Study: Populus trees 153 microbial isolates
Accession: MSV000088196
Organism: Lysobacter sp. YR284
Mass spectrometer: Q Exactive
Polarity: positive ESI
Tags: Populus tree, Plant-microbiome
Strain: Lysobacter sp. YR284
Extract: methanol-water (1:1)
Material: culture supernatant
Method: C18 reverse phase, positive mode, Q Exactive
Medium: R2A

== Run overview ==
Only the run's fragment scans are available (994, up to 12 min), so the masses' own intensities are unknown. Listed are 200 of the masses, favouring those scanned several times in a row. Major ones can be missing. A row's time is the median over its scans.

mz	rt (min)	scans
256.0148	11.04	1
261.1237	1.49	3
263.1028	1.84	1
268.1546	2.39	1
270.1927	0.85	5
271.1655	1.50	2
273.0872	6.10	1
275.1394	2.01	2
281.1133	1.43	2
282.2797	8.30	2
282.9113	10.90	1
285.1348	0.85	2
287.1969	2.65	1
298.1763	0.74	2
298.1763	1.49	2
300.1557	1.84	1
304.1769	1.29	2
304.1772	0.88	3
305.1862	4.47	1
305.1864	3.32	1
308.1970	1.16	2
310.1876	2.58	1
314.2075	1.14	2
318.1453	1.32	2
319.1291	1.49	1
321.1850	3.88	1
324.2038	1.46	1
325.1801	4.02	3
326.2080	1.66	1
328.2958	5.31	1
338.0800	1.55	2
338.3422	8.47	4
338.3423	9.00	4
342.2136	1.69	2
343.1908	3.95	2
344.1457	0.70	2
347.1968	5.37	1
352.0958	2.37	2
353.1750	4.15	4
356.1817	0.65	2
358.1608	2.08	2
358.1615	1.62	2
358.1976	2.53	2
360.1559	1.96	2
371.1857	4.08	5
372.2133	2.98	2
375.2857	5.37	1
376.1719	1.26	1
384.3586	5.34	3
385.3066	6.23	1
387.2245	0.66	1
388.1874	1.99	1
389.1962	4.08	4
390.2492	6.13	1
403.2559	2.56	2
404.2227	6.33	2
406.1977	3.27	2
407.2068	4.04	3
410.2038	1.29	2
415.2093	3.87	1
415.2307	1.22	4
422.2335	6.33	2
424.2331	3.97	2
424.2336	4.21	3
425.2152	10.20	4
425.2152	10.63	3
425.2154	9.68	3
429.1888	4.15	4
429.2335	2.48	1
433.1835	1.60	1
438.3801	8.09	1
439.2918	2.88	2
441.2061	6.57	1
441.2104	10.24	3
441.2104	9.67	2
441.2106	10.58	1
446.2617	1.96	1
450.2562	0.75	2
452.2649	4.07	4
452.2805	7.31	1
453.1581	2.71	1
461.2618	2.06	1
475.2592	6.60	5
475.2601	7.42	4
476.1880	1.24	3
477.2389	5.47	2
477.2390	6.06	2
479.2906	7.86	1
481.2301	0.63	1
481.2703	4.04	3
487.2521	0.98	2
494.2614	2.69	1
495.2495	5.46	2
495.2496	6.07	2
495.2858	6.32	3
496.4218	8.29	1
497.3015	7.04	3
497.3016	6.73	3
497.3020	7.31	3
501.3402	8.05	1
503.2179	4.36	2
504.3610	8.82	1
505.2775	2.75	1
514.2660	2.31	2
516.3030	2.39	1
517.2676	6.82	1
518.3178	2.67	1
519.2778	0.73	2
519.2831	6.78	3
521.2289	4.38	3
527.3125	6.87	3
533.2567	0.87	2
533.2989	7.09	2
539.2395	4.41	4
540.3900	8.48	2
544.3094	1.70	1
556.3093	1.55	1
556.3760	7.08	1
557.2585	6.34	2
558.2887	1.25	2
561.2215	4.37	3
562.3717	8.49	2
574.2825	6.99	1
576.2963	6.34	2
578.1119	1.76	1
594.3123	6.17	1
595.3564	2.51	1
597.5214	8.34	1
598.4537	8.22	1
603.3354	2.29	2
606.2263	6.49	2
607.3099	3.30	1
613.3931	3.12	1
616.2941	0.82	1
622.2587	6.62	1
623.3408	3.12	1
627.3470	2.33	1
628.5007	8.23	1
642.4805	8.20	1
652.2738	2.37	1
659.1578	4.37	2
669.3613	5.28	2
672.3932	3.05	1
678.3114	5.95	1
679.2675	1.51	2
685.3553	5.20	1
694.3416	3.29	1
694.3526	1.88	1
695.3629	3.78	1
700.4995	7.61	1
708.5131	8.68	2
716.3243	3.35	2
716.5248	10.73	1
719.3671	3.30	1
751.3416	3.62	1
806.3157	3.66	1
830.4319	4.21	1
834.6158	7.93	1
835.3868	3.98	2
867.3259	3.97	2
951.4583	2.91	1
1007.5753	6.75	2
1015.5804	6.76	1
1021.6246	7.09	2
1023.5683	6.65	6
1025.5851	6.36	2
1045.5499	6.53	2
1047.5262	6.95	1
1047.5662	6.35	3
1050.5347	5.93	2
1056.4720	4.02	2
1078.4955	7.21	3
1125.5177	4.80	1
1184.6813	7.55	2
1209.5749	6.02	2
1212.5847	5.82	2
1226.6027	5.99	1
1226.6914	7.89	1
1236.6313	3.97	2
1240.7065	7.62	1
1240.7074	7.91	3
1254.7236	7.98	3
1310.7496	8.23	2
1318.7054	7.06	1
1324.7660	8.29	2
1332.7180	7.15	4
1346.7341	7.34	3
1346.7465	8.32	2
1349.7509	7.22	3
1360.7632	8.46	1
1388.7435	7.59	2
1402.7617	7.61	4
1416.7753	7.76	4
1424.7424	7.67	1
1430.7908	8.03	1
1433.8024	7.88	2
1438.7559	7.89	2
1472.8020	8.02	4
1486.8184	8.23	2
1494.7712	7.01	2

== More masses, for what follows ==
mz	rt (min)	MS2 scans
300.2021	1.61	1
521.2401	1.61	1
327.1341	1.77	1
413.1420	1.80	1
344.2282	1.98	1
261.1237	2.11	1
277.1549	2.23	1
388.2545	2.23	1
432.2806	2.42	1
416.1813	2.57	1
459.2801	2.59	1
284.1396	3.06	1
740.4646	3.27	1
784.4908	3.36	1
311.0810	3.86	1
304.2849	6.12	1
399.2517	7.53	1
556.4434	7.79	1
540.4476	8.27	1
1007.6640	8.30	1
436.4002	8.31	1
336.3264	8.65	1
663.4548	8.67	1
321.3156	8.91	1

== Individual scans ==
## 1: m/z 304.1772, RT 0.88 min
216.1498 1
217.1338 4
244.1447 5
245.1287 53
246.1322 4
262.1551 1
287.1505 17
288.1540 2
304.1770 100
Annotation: [M+H]+ of C15H21N5O2; probably N=C(N)NCCCC1NC(=O)C(Cc2ccccc2)NC1=O or a near isomer.
Peak formulas, by exact mass: 217.1338 = C13H17N2O+; 244.1447 = C14H18N3O+; 245.1287 = C14H17N2O2+; 287.1505 = C15H19N4O2+; 304.1770 = precursor

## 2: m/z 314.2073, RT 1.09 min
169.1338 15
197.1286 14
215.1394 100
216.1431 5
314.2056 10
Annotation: [M+H]+ of C15H27N3O4; probably Val-Pro-Val, CC(C)C(N)C(=O)N1CCCC1C(=O)NC(C(=O)O)C(C)C or a near isomer.
Peak formulas, by exact mass: 169.1338 = C9H17N2O+; 197.1286 = C10H17N2O2+; 215.1394 = C10H19N2O3+; 314.2056 = precursor

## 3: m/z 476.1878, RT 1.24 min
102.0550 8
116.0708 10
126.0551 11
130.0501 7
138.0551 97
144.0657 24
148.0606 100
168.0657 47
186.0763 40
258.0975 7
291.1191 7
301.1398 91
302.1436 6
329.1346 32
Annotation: [M+H]+, C19H29N3O11, CC(=O)NC1C2OCC(O2)C(O)C1OC(C)C(=O)NC(C)C(=O)NC(CCC(=O)O)C(=O)O, (anNAM)-Ae [level 2].
Peak formulas, by exact mass: 102.0550 = C4H8NO2+; 116.0708 = C5H10NO2+; 126.0551 = C6H8NO2+; 130.0501 = C5H8NO3+; 138.0551 = C7H8NO2+; 144.0657 = C6H10NO3+; 148.0606 = C5H10NO4+; 168.0657 = C8H10NO3+; 186.0763 = C8H12NO4+; 258.0975 = C11H16NO6+; 301.1398 = C13H21N2O6+; 329.1346 = C14H21N2O7+

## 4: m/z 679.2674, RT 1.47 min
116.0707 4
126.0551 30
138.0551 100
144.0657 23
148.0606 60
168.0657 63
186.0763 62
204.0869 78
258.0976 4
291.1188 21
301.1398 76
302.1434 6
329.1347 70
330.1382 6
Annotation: (NAG)(anNAM)-Ae, C27H42N4O16, [M+H]+, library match (level 2). SMILES CC(=O)NC1C(OC2C3COC(O3)C(NC(C)=O)C2OC(C)C(=O)NC(C)C(=O)NC(CCC(=O)O)C(=O)O)OC(CO)C(O)C1O.
Peak formulas, by exact mass: 116.0707 = C5H10NO2+; 126.0551 = C6H8NO2+; 138.0551 = C7H8NO2+; 144.0657 = C6H10NO3+; 148.0606 = C5H10NO4+; 168.0657 = C8H10NO3+; 186.0763 = C8H12NO4+; 204.0869 = C8H14NO5+ HexNAc oxonium; 291.1188 = C11H19N2O7+; 301.1398 = C13H21N2O6+; 329.1347 = C14H21N2O7+

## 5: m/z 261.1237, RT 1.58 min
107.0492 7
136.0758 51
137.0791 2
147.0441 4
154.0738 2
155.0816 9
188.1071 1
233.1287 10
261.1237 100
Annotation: Tentative: cyclo(tyrosyl-prolyl) (C14H16N2O3, [M+H]+), O=C1C(Cc2ccc(O)cc2)N=C(O)C2CCCN12, or a close isomer.
Peak formulas, by exact mass: 107.0492 = C7H7O+; 136.0758 = C8H10NO+; 147.0441 = C9H7O2+; 155.0816 = C7H11N2O2+; 188.1071 = C12H14NO+; 233.1287 = C13H17N2O2+; 261.1237 = precursor

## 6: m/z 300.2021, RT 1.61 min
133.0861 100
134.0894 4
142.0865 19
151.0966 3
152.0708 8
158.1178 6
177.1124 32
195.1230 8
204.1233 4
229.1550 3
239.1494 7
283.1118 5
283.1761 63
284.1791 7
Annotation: Best structure, with high confidence: Hexaethylene glycol, OCCOCCOCCOCCOCCOCCO (C12H26O7, [M+NH4]+).
Peak formulas, by exact mass: 133.0861 = C6H13O3+; 152.0708 = C8H10NO2+; 158.1178 = C8H16NO2+; 195.1230 = C8H19O5+; 204.1233 = C9H18NO4+; 239.1494 = C10H23O6+; 283.1761 = C12H27O7+
Ranked candidates for C12H26O7 [M+NH4]+: Hexaethylene glycol, OCCOCCOCCOCCOCCOCCO (0.95); none of these (0.05)

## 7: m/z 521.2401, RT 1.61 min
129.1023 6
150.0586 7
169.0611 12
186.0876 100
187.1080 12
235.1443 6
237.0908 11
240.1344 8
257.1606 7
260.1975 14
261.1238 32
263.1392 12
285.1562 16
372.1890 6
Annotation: [2M+H]+ of C14H16N2O3; a weak lead is cyclo(tyrosyl-prolyl), O=C1NC(Cc2ccc(O)cc2)C(=O)N2CCCC12 or something close to it. Another ion of the same compound would help confirm this.
Peak formulas, by exact mass: 129.1023 = C6H13N2O+; 169.0611 = C7H9N2O3+; 186.0876 = C7H12N3O3+; 187.1080 = C8H15N2O3+; 235.1443 = C13H19N2O2+; 237.0908 = C16H13O2+; 240.1344 = C11H18N3O3+; 257.1606 = C11H21N4O3+; 261.1238 = C14H17N2O3+; 263.1392 = C14H19N2O3+; 285.1562 = C12H21N4O4+

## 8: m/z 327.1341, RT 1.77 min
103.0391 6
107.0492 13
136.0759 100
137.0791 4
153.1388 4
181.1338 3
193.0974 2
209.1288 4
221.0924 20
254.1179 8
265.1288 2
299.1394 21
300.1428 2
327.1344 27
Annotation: [M+H]+ of C18H18N2O4; a weak lead is O=C1NC(Cc2ccc(O)cc2)C(=O)NC1Cc1ccc(O)cc1 or something close to it.
Peak formulas, by exact mass: 103.0391 = C4H7O3+; 107.0492 = C7H7O+; 136.0759 = C8H10NO+; 221.0924 = C11H13N2O3+; 254.1179 = C16H16NO2+; 299.1394 = C17H19N2O3+; 327.1344 = precursor

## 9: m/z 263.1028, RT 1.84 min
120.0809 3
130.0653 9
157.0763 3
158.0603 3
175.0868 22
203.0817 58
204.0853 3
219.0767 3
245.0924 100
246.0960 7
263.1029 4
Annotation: [M+H]+ of C13H14N2O4; a weak lead is O=C(O)CC1NC(=O)C(Cc2ccccc2)NC1=O or something close to it.
Peak formulas, by exact mass: 130.0653 = C9H8N+; 175.0868 = C10H11N2O+; 203.0817 = C11H11N2O2+; 245.0924 = C13H13N2O3+; 263.1029 = precursor

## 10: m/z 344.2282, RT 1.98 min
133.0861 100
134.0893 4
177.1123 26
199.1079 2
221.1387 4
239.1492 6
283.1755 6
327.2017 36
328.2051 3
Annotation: Best structure, with high confidence: heptaethylene glycol, OCCOCCOCCOCCOCCOCCOCCO (C14H30O8, [M+NH4]+).
Peak formulas, by exact mass: 133.0861 = C6H13O3+; 177.1123 = C8H17O4+; 239.1492 = C10H23O6+; 283.1755 = C12H27O7+; 327.2017 = C14H31O8+
Ranked candidates for C14H30O8 [M+NH4]+: heptaethylene glycol, OCCOCCOCCOCCOCCOCCOCCO (0.99); none of these (0.01)

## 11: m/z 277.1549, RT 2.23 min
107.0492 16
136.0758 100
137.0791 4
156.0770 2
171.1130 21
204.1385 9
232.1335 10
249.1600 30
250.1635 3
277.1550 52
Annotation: Tentative: Cyclo(Tyr-Leu) (C15H20N2O3, [M+H]+), CC(C)CC1NC(=O)C(Cc2ccc(O)cc2)NC1=O, or a close isomer.
Peak formulas, by exact mass: 107.0492 = C7H7O+; 136.0758 = C8H10NO+; 171.1130 = C8H15N2O2+; 232.1335 = C14H18NO2+; 249.1600 = C14H21N2O2+; 277.1550 = precursor

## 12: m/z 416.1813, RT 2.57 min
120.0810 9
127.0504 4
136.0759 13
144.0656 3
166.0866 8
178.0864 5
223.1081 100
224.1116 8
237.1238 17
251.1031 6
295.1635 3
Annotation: [M+H]+ of C21H25N3O6; a weak lead is Ser-Tyr-Phe, NC(CO)C(=O)NC(Cc1ccc(O)cc1)C(=O)NC(Cc1ccccc1)C(=O)O or something close to it.
Peak formulas, by exact mass: 120.0810 = C8H10N+; 136.0759 = C8H10NO+; 166.0866 = C9H12NO2+; 178.0864 = C10H12NO2+; 223.1081 = C11H15N2O3+; 237.1238 = C12H17N2O3+; 251.1031 = C12H15N2O4+

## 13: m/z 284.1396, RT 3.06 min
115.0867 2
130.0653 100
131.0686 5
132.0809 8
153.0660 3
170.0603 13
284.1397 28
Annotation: [M+H]+ of cyclo(L-Trp-L-Pro) (C16H17N3O2); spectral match. O=C1NC(Cc2c[nH]c3ccccc23)C(=O)N2CCCC12.
Peak formulas, by exact mass: 115.0867 = C5H11N2O+; 130.0653 = C9H8N+ indolylmethyl (quinolinium); 132.0809 = C9H10N+; 153.0660 = C7H9N2O2+; 170.0603 = C11H8NO+; 284.1397 = precursor

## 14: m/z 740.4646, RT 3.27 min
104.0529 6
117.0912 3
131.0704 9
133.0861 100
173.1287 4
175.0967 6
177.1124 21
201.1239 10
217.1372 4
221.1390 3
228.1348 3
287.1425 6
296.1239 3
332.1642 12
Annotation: [M+NH4]+ of C32H66O17; probably HO-PEG16-OH, OCCOCCOCCOCCOCCOCCOCCOCCOCCOCCOCCOCCOCCOCCOCCOCCO or a near isomer.
Peak formulas, by exact mass: 131.0704 = C6H11O3+; 133.0861 = C6H13O3+; 175.0967 = C8H15O4+; 177.1124 = C8H17O4+; 287.1425 = C21H19O+; 332.1642 = C22H22NO2+
Ranked candidates for C32H66O17 [M+NH4]+: HO-PEG16-OH, OCCOCCOCCOCCOCCOCCOCCOCCOCCOCCOCCOCCOCCOCCOCCOCCO (0.47); CCOC(O)COCCOCCOCCOCCOCCOCCOCCOCCOCCOCCOCCOCCOCCOCCO (0.03); none of these (0.50)

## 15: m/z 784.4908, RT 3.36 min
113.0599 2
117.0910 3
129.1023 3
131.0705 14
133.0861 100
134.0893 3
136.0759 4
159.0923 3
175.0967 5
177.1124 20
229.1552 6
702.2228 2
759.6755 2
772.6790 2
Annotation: Tentatively HO-PEG17-OH, OCCOCCOCCOCCOCCOCCOCCOCCOCCOCCOCCOCCOCCOCCOCCOCCOCCO (C34H70O18, [M+NH4]+).
Peak formulas, by exact mass: 131.0705 = C6H11O3+; 133.0861 = C6H13O3+; 175.0967 = C8H15O4+; 177.1124 = C8H17O4+
Ranked candidates for C34H70O18 [M+NH4]+: HO-PEG17-OH, OCCOCCOCCOCCOCCOCCOCCOCCOCCOCCOCCOCCOCCOCCOCCOCCOCCO (0.56); none of these (0.44)

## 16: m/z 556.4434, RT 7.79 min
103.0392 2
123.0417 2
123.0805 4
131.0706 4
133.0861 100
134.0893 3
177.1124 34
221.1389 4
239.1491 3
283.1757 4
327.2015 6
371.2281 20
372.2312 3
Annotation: [M+NH4]+ of C28H58O9; a weak lead is Octaethylene glycol monododecyl ether, CCCCCCCCCCCCOCCOCCOCCOCCOCCOCCOCCOCCO or something close to it. Likely class: Organooxygen compounds.
Peak formulas, by exact mass: 131.0706 = C6H11O3+; 133.0861 = C6H13O3+; 177.1124 = C8H17O4+; 283.1757 = C12H27O7+; 327.2015 = C14H31O8+; 371.2281 = C16H35O9+

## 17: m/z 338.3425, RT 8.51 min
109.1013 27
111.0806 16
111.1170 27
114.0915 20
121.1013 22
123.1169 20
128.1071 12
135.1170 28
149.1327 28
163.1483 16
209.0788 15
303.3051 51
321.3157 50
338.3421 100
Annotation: Tentative: FA 22:1 amide (C22H43NO, [M+H]+). The chain is known only by its carbons and double bonds.
Peak formulas, by exact mass: 109.1013 = C8H13+; 111.1170 = C8H15+; 114.0915 = C6H12NO+; 121.1013 = C9H13+; 123.1169 = C9H15+; 128.1071 = C7H14NO+; 135.1170 = C10H15+; 149.1327 = C11H17+; 163.1483 = C12H19+; 303.3051 = C22H39+; 321.3157 = C22H41O+; 338.3421 = precursor

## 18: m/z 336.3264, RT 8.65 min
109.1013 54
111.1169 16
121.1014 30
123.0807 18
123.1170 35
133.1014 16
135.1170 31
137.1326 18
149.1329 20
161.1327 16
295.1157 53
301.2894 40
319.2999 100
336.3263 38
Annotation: Likely the lipid FA 22:2 amide (C22H41NO, [M+H]+).
Peak formulas, by exact mass: 109.1013 = C8H13+; 111.1169 = C8H15+; 121.1014 = C9H13+; 123.0807 = C8H11O+; 123.1170 = C9H15+; 133.1014 = C10H13+; 135.1170 = C10H15+; 137.1326 = C10H17+; 149.1329 = C11H17+; 161.1327 = C12H17+; 301.2894 = C22H37+; 319.2999 = C22H39O+; 336.3263 = precursor

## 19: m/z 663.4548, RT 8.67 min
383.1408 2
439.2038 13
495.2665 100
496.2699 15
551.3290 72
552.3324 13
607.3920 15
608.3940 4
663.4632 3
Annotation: Tris(2,4-di-tert-butylphenyl)phosphate, C42H63O4P, [M+H]+, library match (level 2). SMILES c1(OP(=O)(Oc2ccc(C(C)(C)C)cc2C(C)(C)C)Oc2ccc(C(C)(C)C)cc2C(C)(C)C)ccc(C(C)(C)C)cc1C(C)(C)C.
Peak formulas, by exact mass: 383.1408 = C22H24O4P+; 439.2038 = C26H32O4P+; 495.2665 = C30H40O4P+; 551.3290 = C34H48O4P+; 607.3920 = C38H56O4P+

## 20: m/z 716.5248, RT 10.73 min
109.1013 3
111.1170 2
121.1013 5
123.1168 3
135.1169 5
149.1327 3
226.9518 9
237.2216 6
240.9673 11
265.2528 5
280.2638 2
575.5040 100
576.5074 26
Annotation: PE 34:2, C39H74NO8P, [M+H]+; phosphatidylethanolamine by its class-specific fragments.
Peak formulas, by exact mass: 121.1013 = C9H13+; 135.1169 = C10H15+; 237.2216 = C16H29O+; 265.2528 = C18H33O+; 575.5040 = C37H67O4+

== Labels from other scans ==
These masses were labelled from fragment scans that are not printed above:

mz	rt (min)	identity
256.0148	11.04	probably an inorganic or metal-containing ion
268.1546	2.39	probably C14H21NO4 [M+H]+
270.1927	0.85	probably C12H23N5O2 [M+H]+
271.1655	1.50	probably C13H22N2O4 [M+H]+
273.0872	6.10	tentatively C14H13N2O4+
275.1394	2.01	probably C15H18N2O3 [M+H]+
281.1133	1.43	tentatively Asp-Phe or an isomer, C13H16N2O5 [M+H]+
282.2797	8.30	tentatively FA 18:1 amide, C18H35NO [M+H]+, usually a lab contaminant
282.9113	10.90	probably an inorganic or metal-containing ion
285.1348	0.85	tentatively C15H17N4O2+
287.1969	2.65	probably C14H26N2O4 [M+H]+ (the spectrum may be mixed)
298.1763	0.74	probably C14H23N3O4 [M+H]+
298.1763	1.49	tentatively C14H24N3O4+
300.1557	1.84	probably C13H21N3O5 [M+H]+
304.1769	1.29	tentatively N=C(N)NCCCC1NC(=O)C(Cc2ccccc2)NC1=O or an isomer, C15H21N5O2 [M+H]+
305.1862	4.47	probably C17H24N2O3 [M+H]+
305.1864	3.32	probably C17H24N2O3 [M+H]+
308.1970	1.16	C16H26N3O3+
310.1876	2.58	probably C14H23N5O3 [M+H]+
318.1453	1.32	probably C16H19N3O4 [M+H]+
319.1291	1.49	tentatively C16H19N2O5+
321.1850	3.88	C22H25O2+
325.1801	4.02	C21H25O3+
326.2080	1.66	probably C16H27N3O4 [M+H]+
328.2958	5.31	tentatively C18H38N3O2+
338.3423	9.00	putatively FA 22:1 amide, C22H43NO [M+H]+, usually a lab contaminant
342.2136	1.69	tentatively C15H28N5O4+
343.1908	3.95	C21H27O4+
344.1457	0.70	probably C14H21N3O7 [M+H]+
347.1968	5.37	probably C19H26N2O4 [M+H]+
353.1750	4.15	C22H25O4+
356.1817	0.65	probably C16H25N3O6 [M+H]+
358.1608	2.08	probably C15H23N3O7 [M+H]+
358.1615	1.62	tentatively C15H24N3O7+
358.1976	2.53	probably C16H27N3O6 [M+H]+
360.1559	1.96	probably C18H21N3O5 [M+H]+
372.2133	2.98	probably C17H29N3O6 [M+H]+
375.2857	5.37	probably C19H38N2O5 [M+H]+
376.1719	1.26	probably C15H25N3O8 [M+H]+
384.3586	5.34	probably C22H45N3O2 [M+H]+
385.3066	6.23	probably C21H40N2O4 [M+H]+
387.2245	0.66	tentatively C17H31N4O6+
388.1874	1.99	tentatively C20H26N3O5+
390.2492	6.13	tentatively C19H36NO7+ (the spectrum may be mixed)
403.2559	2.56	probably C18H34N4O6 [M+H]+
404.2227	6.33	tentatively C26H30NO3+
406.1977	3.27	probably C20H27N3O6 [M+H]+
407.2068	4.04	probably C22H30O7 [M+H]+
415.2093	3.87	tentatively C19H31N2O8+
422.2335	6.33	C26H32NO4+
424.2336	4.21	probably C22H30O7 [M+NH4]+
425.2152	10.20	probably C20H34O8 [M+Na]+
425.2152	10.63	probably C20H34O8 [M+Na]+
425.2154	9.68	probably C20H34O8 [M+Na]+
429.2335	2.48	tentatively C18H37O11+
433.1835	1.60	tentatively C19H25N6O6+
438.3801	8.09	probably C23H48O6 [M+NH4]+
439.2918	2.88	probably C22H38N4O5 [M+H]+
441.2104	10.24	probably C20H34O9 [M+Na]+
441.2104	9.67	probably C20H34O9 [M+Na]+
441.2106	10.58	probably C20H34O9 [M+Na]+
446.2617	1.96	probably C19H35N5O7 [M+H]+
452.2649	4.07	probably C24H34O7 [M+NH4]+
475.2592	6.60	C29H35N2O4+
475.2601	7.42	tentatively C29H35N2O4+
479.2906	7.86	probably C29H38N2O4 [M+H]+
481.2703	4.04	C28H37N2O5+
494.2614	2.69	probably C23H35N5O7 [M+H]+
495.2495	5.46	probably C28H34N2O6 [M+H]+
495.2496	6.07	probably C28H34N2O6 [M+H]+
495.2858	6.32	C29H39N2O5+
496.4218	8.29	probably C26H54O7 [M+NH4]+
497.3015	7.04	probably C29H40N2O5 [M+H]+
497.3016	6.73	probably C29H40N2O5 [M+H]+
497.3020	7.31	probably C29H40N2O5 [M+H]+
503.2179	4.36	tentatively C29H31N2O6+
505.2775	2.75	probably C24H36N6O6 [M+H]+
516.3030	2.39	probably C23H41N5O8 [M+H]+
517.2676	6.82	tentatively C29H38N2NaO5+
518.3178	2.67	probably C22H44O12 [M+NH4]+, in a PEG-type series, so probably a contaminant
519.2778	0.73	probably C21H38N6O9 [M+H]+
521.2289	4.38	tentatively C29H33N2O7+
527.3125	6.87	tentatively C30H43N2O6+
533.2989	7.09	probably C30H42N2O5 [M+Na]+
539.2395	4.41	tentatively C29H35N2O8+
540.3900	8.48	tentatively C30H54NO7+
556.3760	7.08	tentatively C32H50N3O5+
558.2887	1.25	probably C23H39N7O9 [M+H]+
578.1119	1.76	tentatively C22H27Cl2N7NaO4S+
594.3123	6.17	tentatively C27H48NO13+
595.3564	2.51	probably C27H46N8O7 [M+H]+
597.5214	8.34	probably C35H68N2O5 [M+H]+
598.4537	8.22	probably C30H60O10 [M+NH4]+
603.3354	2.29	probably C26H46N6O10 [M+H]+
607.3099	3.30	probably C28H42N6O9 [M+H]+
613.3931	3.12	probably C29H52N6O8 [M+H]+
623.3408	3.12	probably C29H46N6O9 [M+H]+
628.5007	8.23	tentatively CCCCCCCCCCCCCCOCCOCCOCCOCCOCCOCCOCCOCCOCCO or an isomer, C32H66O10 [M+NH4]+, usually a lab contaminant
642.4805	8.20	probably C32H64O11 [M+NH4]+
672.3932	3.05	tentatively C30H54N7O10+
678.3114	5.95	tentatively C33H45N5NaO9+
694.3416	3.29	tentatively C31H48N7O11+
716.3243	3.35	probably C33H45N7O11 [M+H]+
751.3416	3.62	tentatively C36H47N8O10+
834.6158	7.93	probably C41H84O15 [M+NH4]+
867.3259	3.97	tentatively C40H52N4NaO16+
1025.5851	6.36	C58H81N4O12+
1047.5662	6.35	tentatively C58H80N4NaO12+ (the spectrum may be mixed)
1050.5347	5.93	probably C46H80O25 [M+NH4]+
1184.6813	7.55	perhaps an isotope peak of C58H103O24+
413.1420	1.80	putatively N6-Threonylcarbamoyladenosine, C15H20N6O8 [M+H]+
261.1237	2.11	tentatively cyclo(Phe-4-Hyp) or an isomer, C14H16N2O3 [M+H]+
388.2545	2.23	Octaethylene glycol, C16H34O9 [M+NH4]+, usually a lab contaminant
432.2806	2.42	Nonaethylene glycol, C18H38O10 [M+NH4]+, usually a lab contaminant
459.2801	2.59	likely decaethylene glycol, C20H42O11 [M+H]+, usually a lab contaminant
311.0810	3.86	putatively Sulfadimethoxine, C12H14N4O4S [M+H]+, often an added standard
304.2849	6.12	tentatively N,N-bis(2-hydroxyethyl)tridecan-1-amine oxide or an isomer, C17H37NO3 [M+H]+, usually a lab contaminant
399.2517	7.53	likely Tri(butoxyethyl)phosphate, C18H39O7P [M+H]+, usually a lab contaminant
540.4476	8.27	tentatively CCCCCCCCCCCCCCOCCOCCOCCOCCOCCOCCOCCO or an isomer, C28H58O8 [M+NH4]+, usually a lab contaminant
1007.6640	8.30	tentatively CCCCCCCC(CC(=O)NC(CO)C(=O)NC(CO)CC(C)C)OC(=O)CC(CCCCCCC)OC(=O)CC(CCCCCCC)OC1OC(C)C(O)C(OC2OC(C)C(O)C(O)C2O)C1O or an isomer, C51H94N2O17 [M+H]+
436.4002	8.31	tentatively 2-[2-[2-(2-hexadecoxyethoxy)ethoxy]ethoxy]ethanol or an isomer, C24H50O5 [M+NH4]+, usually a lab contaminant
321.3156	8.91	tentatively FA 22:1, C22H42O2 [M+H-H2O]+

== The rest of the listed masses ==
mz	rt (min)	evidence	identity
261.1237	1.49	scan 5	tentatively cyclo(tyrosyl-prolyl) or an isomer, C14H16N2O3 [M+H]+
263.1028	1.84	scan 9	tentatively O=C(O)CC1NC(=O)C(Cc2ccccc2)NC1=O or an isomer, C13H14N2O4 [M+H]+
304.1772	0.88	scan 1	likely N=C(N)NCCCC1NC(=O)C(Cc2ccccc2)NC1=O or an isomer, C15H21N5O2 [M+H]+
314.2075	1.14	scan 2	likely Val-Pro-Val or an isomer, C15H27N3O4 [M+H]+
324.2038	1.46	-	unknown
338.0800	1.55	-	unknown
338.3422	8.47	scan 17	tentatively FA 22:1 amide or an isomer, C22H43NO [M+H]+, usually a lab contaminant
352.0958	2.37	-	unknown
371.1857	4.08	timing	probably [M+H-2H2O]+ of the molecule that gives 407.2068 (C22H30O7)
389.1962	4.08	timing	probably [M+H-H2O]+ of the molecule that gives 407.2068 (C22H30O7)
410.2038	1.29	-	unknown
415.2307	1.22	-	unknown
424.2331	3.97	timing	probably [M+NH4]+ of the molecule that gives 407.2068 (C22H30O7)
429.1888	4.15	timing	probably [M+Na]+ of the molecule that gives 424.2336 (C22H30O7)
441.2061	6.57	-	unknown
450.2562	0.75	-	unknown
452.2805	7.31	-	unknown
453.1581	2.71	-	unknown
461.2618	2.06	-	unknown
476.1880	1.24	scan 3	putatively (anNAM)-Ae, C19H29N3O11 [M+H]+
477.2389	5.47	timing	probably [M+H-H2O]+ of the molecule that gives 495.2495 (C28H34N2O6)
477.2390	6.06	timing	probably [M+H-H2O]+ of the molecule that gives 495.2496 (C28H34N2O6)
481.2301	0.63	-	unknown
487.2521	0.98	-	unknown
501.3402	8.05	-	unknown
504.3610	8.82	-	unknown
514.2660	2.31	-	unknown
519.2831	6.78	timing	probably [M+Na]+ of the molecule that gives 497.3016 (C29H40N2O5)
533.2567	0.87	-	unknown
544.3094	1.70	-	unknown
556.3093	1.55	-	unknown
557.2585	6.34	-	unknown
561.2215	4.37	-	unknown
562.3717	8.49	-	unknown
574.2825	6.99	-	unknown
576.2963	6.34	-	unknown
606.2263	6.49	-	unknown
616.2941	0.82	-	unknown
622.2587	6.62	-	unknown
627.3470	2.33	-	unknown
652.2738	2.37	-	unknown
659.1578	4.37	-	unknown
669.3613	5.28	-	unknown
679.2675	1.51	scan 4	putatively (NAG)(anNAM)-Ae, C27H42N4O16 [M+H]+
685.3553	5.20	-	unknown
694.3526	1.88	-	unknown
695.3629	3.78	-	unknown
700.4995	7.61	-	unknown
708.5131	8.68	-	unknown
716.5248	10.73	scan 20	PE 34:2, C39H74NO8P [M+H]+
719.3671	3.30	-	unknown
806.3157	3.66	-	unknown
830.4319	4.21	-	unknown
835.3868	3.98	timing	probably [2M+Na]+ of the molecule that gives 407.2068 (C22H30O7)
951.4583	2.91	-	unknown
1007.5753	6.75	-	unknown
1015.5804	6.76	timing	probably [2M+Na]+ of the molecule that gives 497.3016 (C29H40N2O5)
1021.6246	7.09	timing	probably [2M+H]+ of the molecule that gives 533.2989 (C30H42N2O5)
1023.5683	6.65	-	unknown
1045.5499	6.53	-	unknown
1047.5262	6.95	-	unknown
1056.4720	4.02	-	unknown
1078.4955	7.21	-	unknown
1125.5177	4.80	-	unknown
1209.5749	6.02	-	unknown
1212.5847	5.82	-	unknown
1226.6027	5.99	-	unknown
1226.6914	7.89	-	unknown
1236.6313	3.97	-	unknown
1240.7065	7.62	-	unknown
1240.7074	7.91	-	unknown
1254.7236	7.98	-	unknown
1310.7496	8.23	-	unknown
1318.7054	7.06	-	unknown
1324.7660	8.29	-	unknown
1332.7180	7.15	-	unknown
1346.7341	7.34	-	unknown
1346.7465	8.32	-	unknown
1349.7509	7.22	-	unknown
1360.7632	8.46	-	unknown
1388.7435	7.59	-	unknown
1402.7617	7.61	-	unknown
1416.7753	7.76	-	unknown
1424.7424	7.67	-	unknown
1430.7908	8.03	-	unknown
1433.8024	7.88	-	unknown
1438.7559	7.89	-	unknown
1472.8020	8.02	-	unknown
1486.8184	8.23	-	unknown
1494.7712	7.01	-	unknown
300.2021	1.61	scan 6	Hexaethylene glycol, C12H26O7 [M+NH4]+, usually a lab contaminant
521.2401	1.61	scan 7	tentatively cyclo(tyrosyl-prolyl) or an isomer, C14H16N2O3 [2M+H]+
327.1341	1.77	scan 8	tentatively O=C1NC(Cc2ccc(O)cc2)C(=O)NC1Cc1ccc(O)cc1 or an isomer, C18H18N2O4 [M+H]+
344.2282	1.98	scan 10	heptaethylene glycol, C14H30O8 [M+NH4]+, usually a lab contaminant
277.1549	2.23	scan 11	tentatively Cyclo(Tyr-Leu) or an isomer, C15H20N2O3 [M+H]+
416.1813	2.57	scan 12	tentatively Ser-Tyr-Phe or an isomer, C21H25N3O6 [M+H]+
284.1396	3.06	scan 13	putatively cyclo(L-Trp-L-Pro), C16H17N3O2 [M+H]+
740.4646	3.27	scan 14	likely HO-PEG16-OH or an isomer, C32H66O17 [M+NH4]+, usually a lab contaminant
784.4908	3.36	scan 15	tentatively HO-PEG17-OH, C34H70O18 [M+NH4]+, usually a lab contaminant
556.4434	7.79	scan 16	tentatively Octaethylene glycol monododecyl ether or an isomer, C28H58O9 [M+NH4]+, usually a lab contaminant
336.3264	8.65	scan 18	likely FA 22:2 amide, C22H41NO [M+H]+, usually a lab contaminant
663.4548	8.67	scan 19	putatively Tris(2,4-di-tert-butylphenyl)phosphate, C42H63O4P [M+H]+, usually a lab contaminant

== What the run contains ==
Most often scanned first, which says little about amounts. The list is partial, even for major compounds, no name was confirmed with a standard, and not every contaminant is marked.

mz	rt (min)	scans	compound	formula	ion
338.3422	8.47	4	tentatively FA 22:1 amide or an isomer, usually a lab contaminant	C22H43NO	[M+H]+
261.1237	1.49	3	tentatively cyclo(tyrosyl-prolyl) or an isomer	C14H16N2O3	[M+H]+
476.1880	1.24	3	putatively (anNAM)-Ae	C19H29N3O11	[M+H]+
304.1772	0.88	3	likely N=C(N)NCCCC1NC(=O)C(Cc2ccccc2)NC1=O or an isomer	C15H21N5O2	[M+H]+
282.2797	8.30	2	tentatively FA 18:1 amide, usually a lab contaminant	C18H35NO	[M+H]+
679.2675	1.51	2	putatively (NAG)(anNAM)-Ae	C27H42N4O16	[M+H]+
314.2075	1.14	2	likely Val-Pro-Val or an isomer	C15H27N3O4	[M+H]+
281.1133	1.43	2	tentatively Asp-Phe or an isomer	C13H16N2O5	[M+H]+
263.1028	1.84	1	tentatively O=C(O)CC1NC(=O)C(Cc2ccccc2)NC1=O or an isomer	C13H14N2O4	[M+H]+
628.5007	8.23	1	tentatively CCCCCCCCCCCCCCOCCOCCOCCOCCOCCOCCOCCOCCOCCO or an isomer, usually a lab contaminant	C32H66O10	[M+NH4]+
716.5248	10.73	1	PE 34:2	C39H74NO8P	[M+H]+
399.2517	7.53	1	likely Tri(butoxyethyl)phosphate, usually a lab contaminant	C18H39O7P	[M+H]+
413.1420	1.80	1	putatively N6-Threonylcarbamoyladenosine	C15H20N6O8	[M+H]+
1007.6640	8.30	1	tentatively CCCCCCCC(CC(=O)NC(CO)C(=O)NC(CO)CC(C)C)OC(=O)CC(CCCCCCC)OC(=O)CC(CCCCCCC)OC1OC(C)C(O)C(OC2OC(C)C(O)C(O)C2O)C1O or an isomer	C51H94N2O17	[M+H]+
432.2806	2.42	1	Nonaethylene glycol, usually a lab contaminant	C18H38O10	[M+NH4]+
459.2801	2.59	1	likely decaethylene glycol, usually a lab contaminant	C20H42O11	[M+H]+
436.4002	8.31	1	tentatively 2-[2-[2-(2-hexadecoxyethoxy)ethoxy]ethoxy]ethanol or an isomer, usually a lab contaminant	C24H50O5	[M+NH4]+
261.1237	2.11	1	tentatively cyclo(Phe-4-Hyp) or an isomer	C14H16N2O3	[M+H]+
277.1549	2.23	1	tentatively Cyclo(Tyr-Leu) or an isomer	C15H20N2O3	[M+H]+
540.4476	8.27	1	tentatively CCCCCCCCCCCCCCOCCOCCOCCOCCOCCOCCOCCO or an isomer, usually a lab contaminant	C28H58O8	[M+NH4]+
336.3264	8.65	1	likely FA 22:2 amide, usually a lab contaminant	C22H41NO	[M+H]+
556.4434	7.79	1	tentatively Octaethylene glycol monododecyl ether or an isomer, usually a lab contaminant	C28H58O9	[M+NH4]+
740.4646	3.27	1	likely HO-PEG16-OH or an isomer, usually a lab contaminant	C32H66O17	[M+NH4]+
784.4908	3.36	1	tentatively HO-PEG17-OH, usually a lab contaminant	C34H70O18	[M+NH4]+
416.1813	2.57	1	tentatively Ser-Tyr-Phe or an isomer	C21H25N3O6	[M+H]+
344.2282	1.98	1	heptaethylene glycol, usually a lab contaminant	C14H30O8	[M+NH4]+
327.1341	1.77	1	tentatively O=C1NC(Cc2ccc(O)cc2)C(=O)NC1Cc1ccc(O)cc1 or an isomer	C18H18N2O4	[M+H]+
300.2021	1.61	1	Hexaethylene glycol, usually a lab contaminant	C12H26O7	[M+NH4]+
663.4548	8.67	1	putatively Tris(2,4-di-tert-butylphenyl)phosphate, usually a lab contaminant	C42H63O4P	[M+H]+
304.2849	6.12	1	tentatively N,N-bis(2-hydroxyethyl)tridecan-1-amine oxide or an isomer, usually a lab contaminant	C17H37NO3	[M+H]+
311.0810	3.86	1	putatively Sulfadimethoxine, often an added standard	C12H14N4O4S	[M+H]+
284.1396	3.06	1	putatively cyclo(L-Trp-L-Pro)	C16H17N3O2	[M+H]+
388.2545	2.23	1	Octaethylene glycol, usually a lab contaminant	C16H34O9	[M+NH4]+
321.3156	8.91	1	tentatively FA 22:1	C22H42O2	[M+H-H2O]+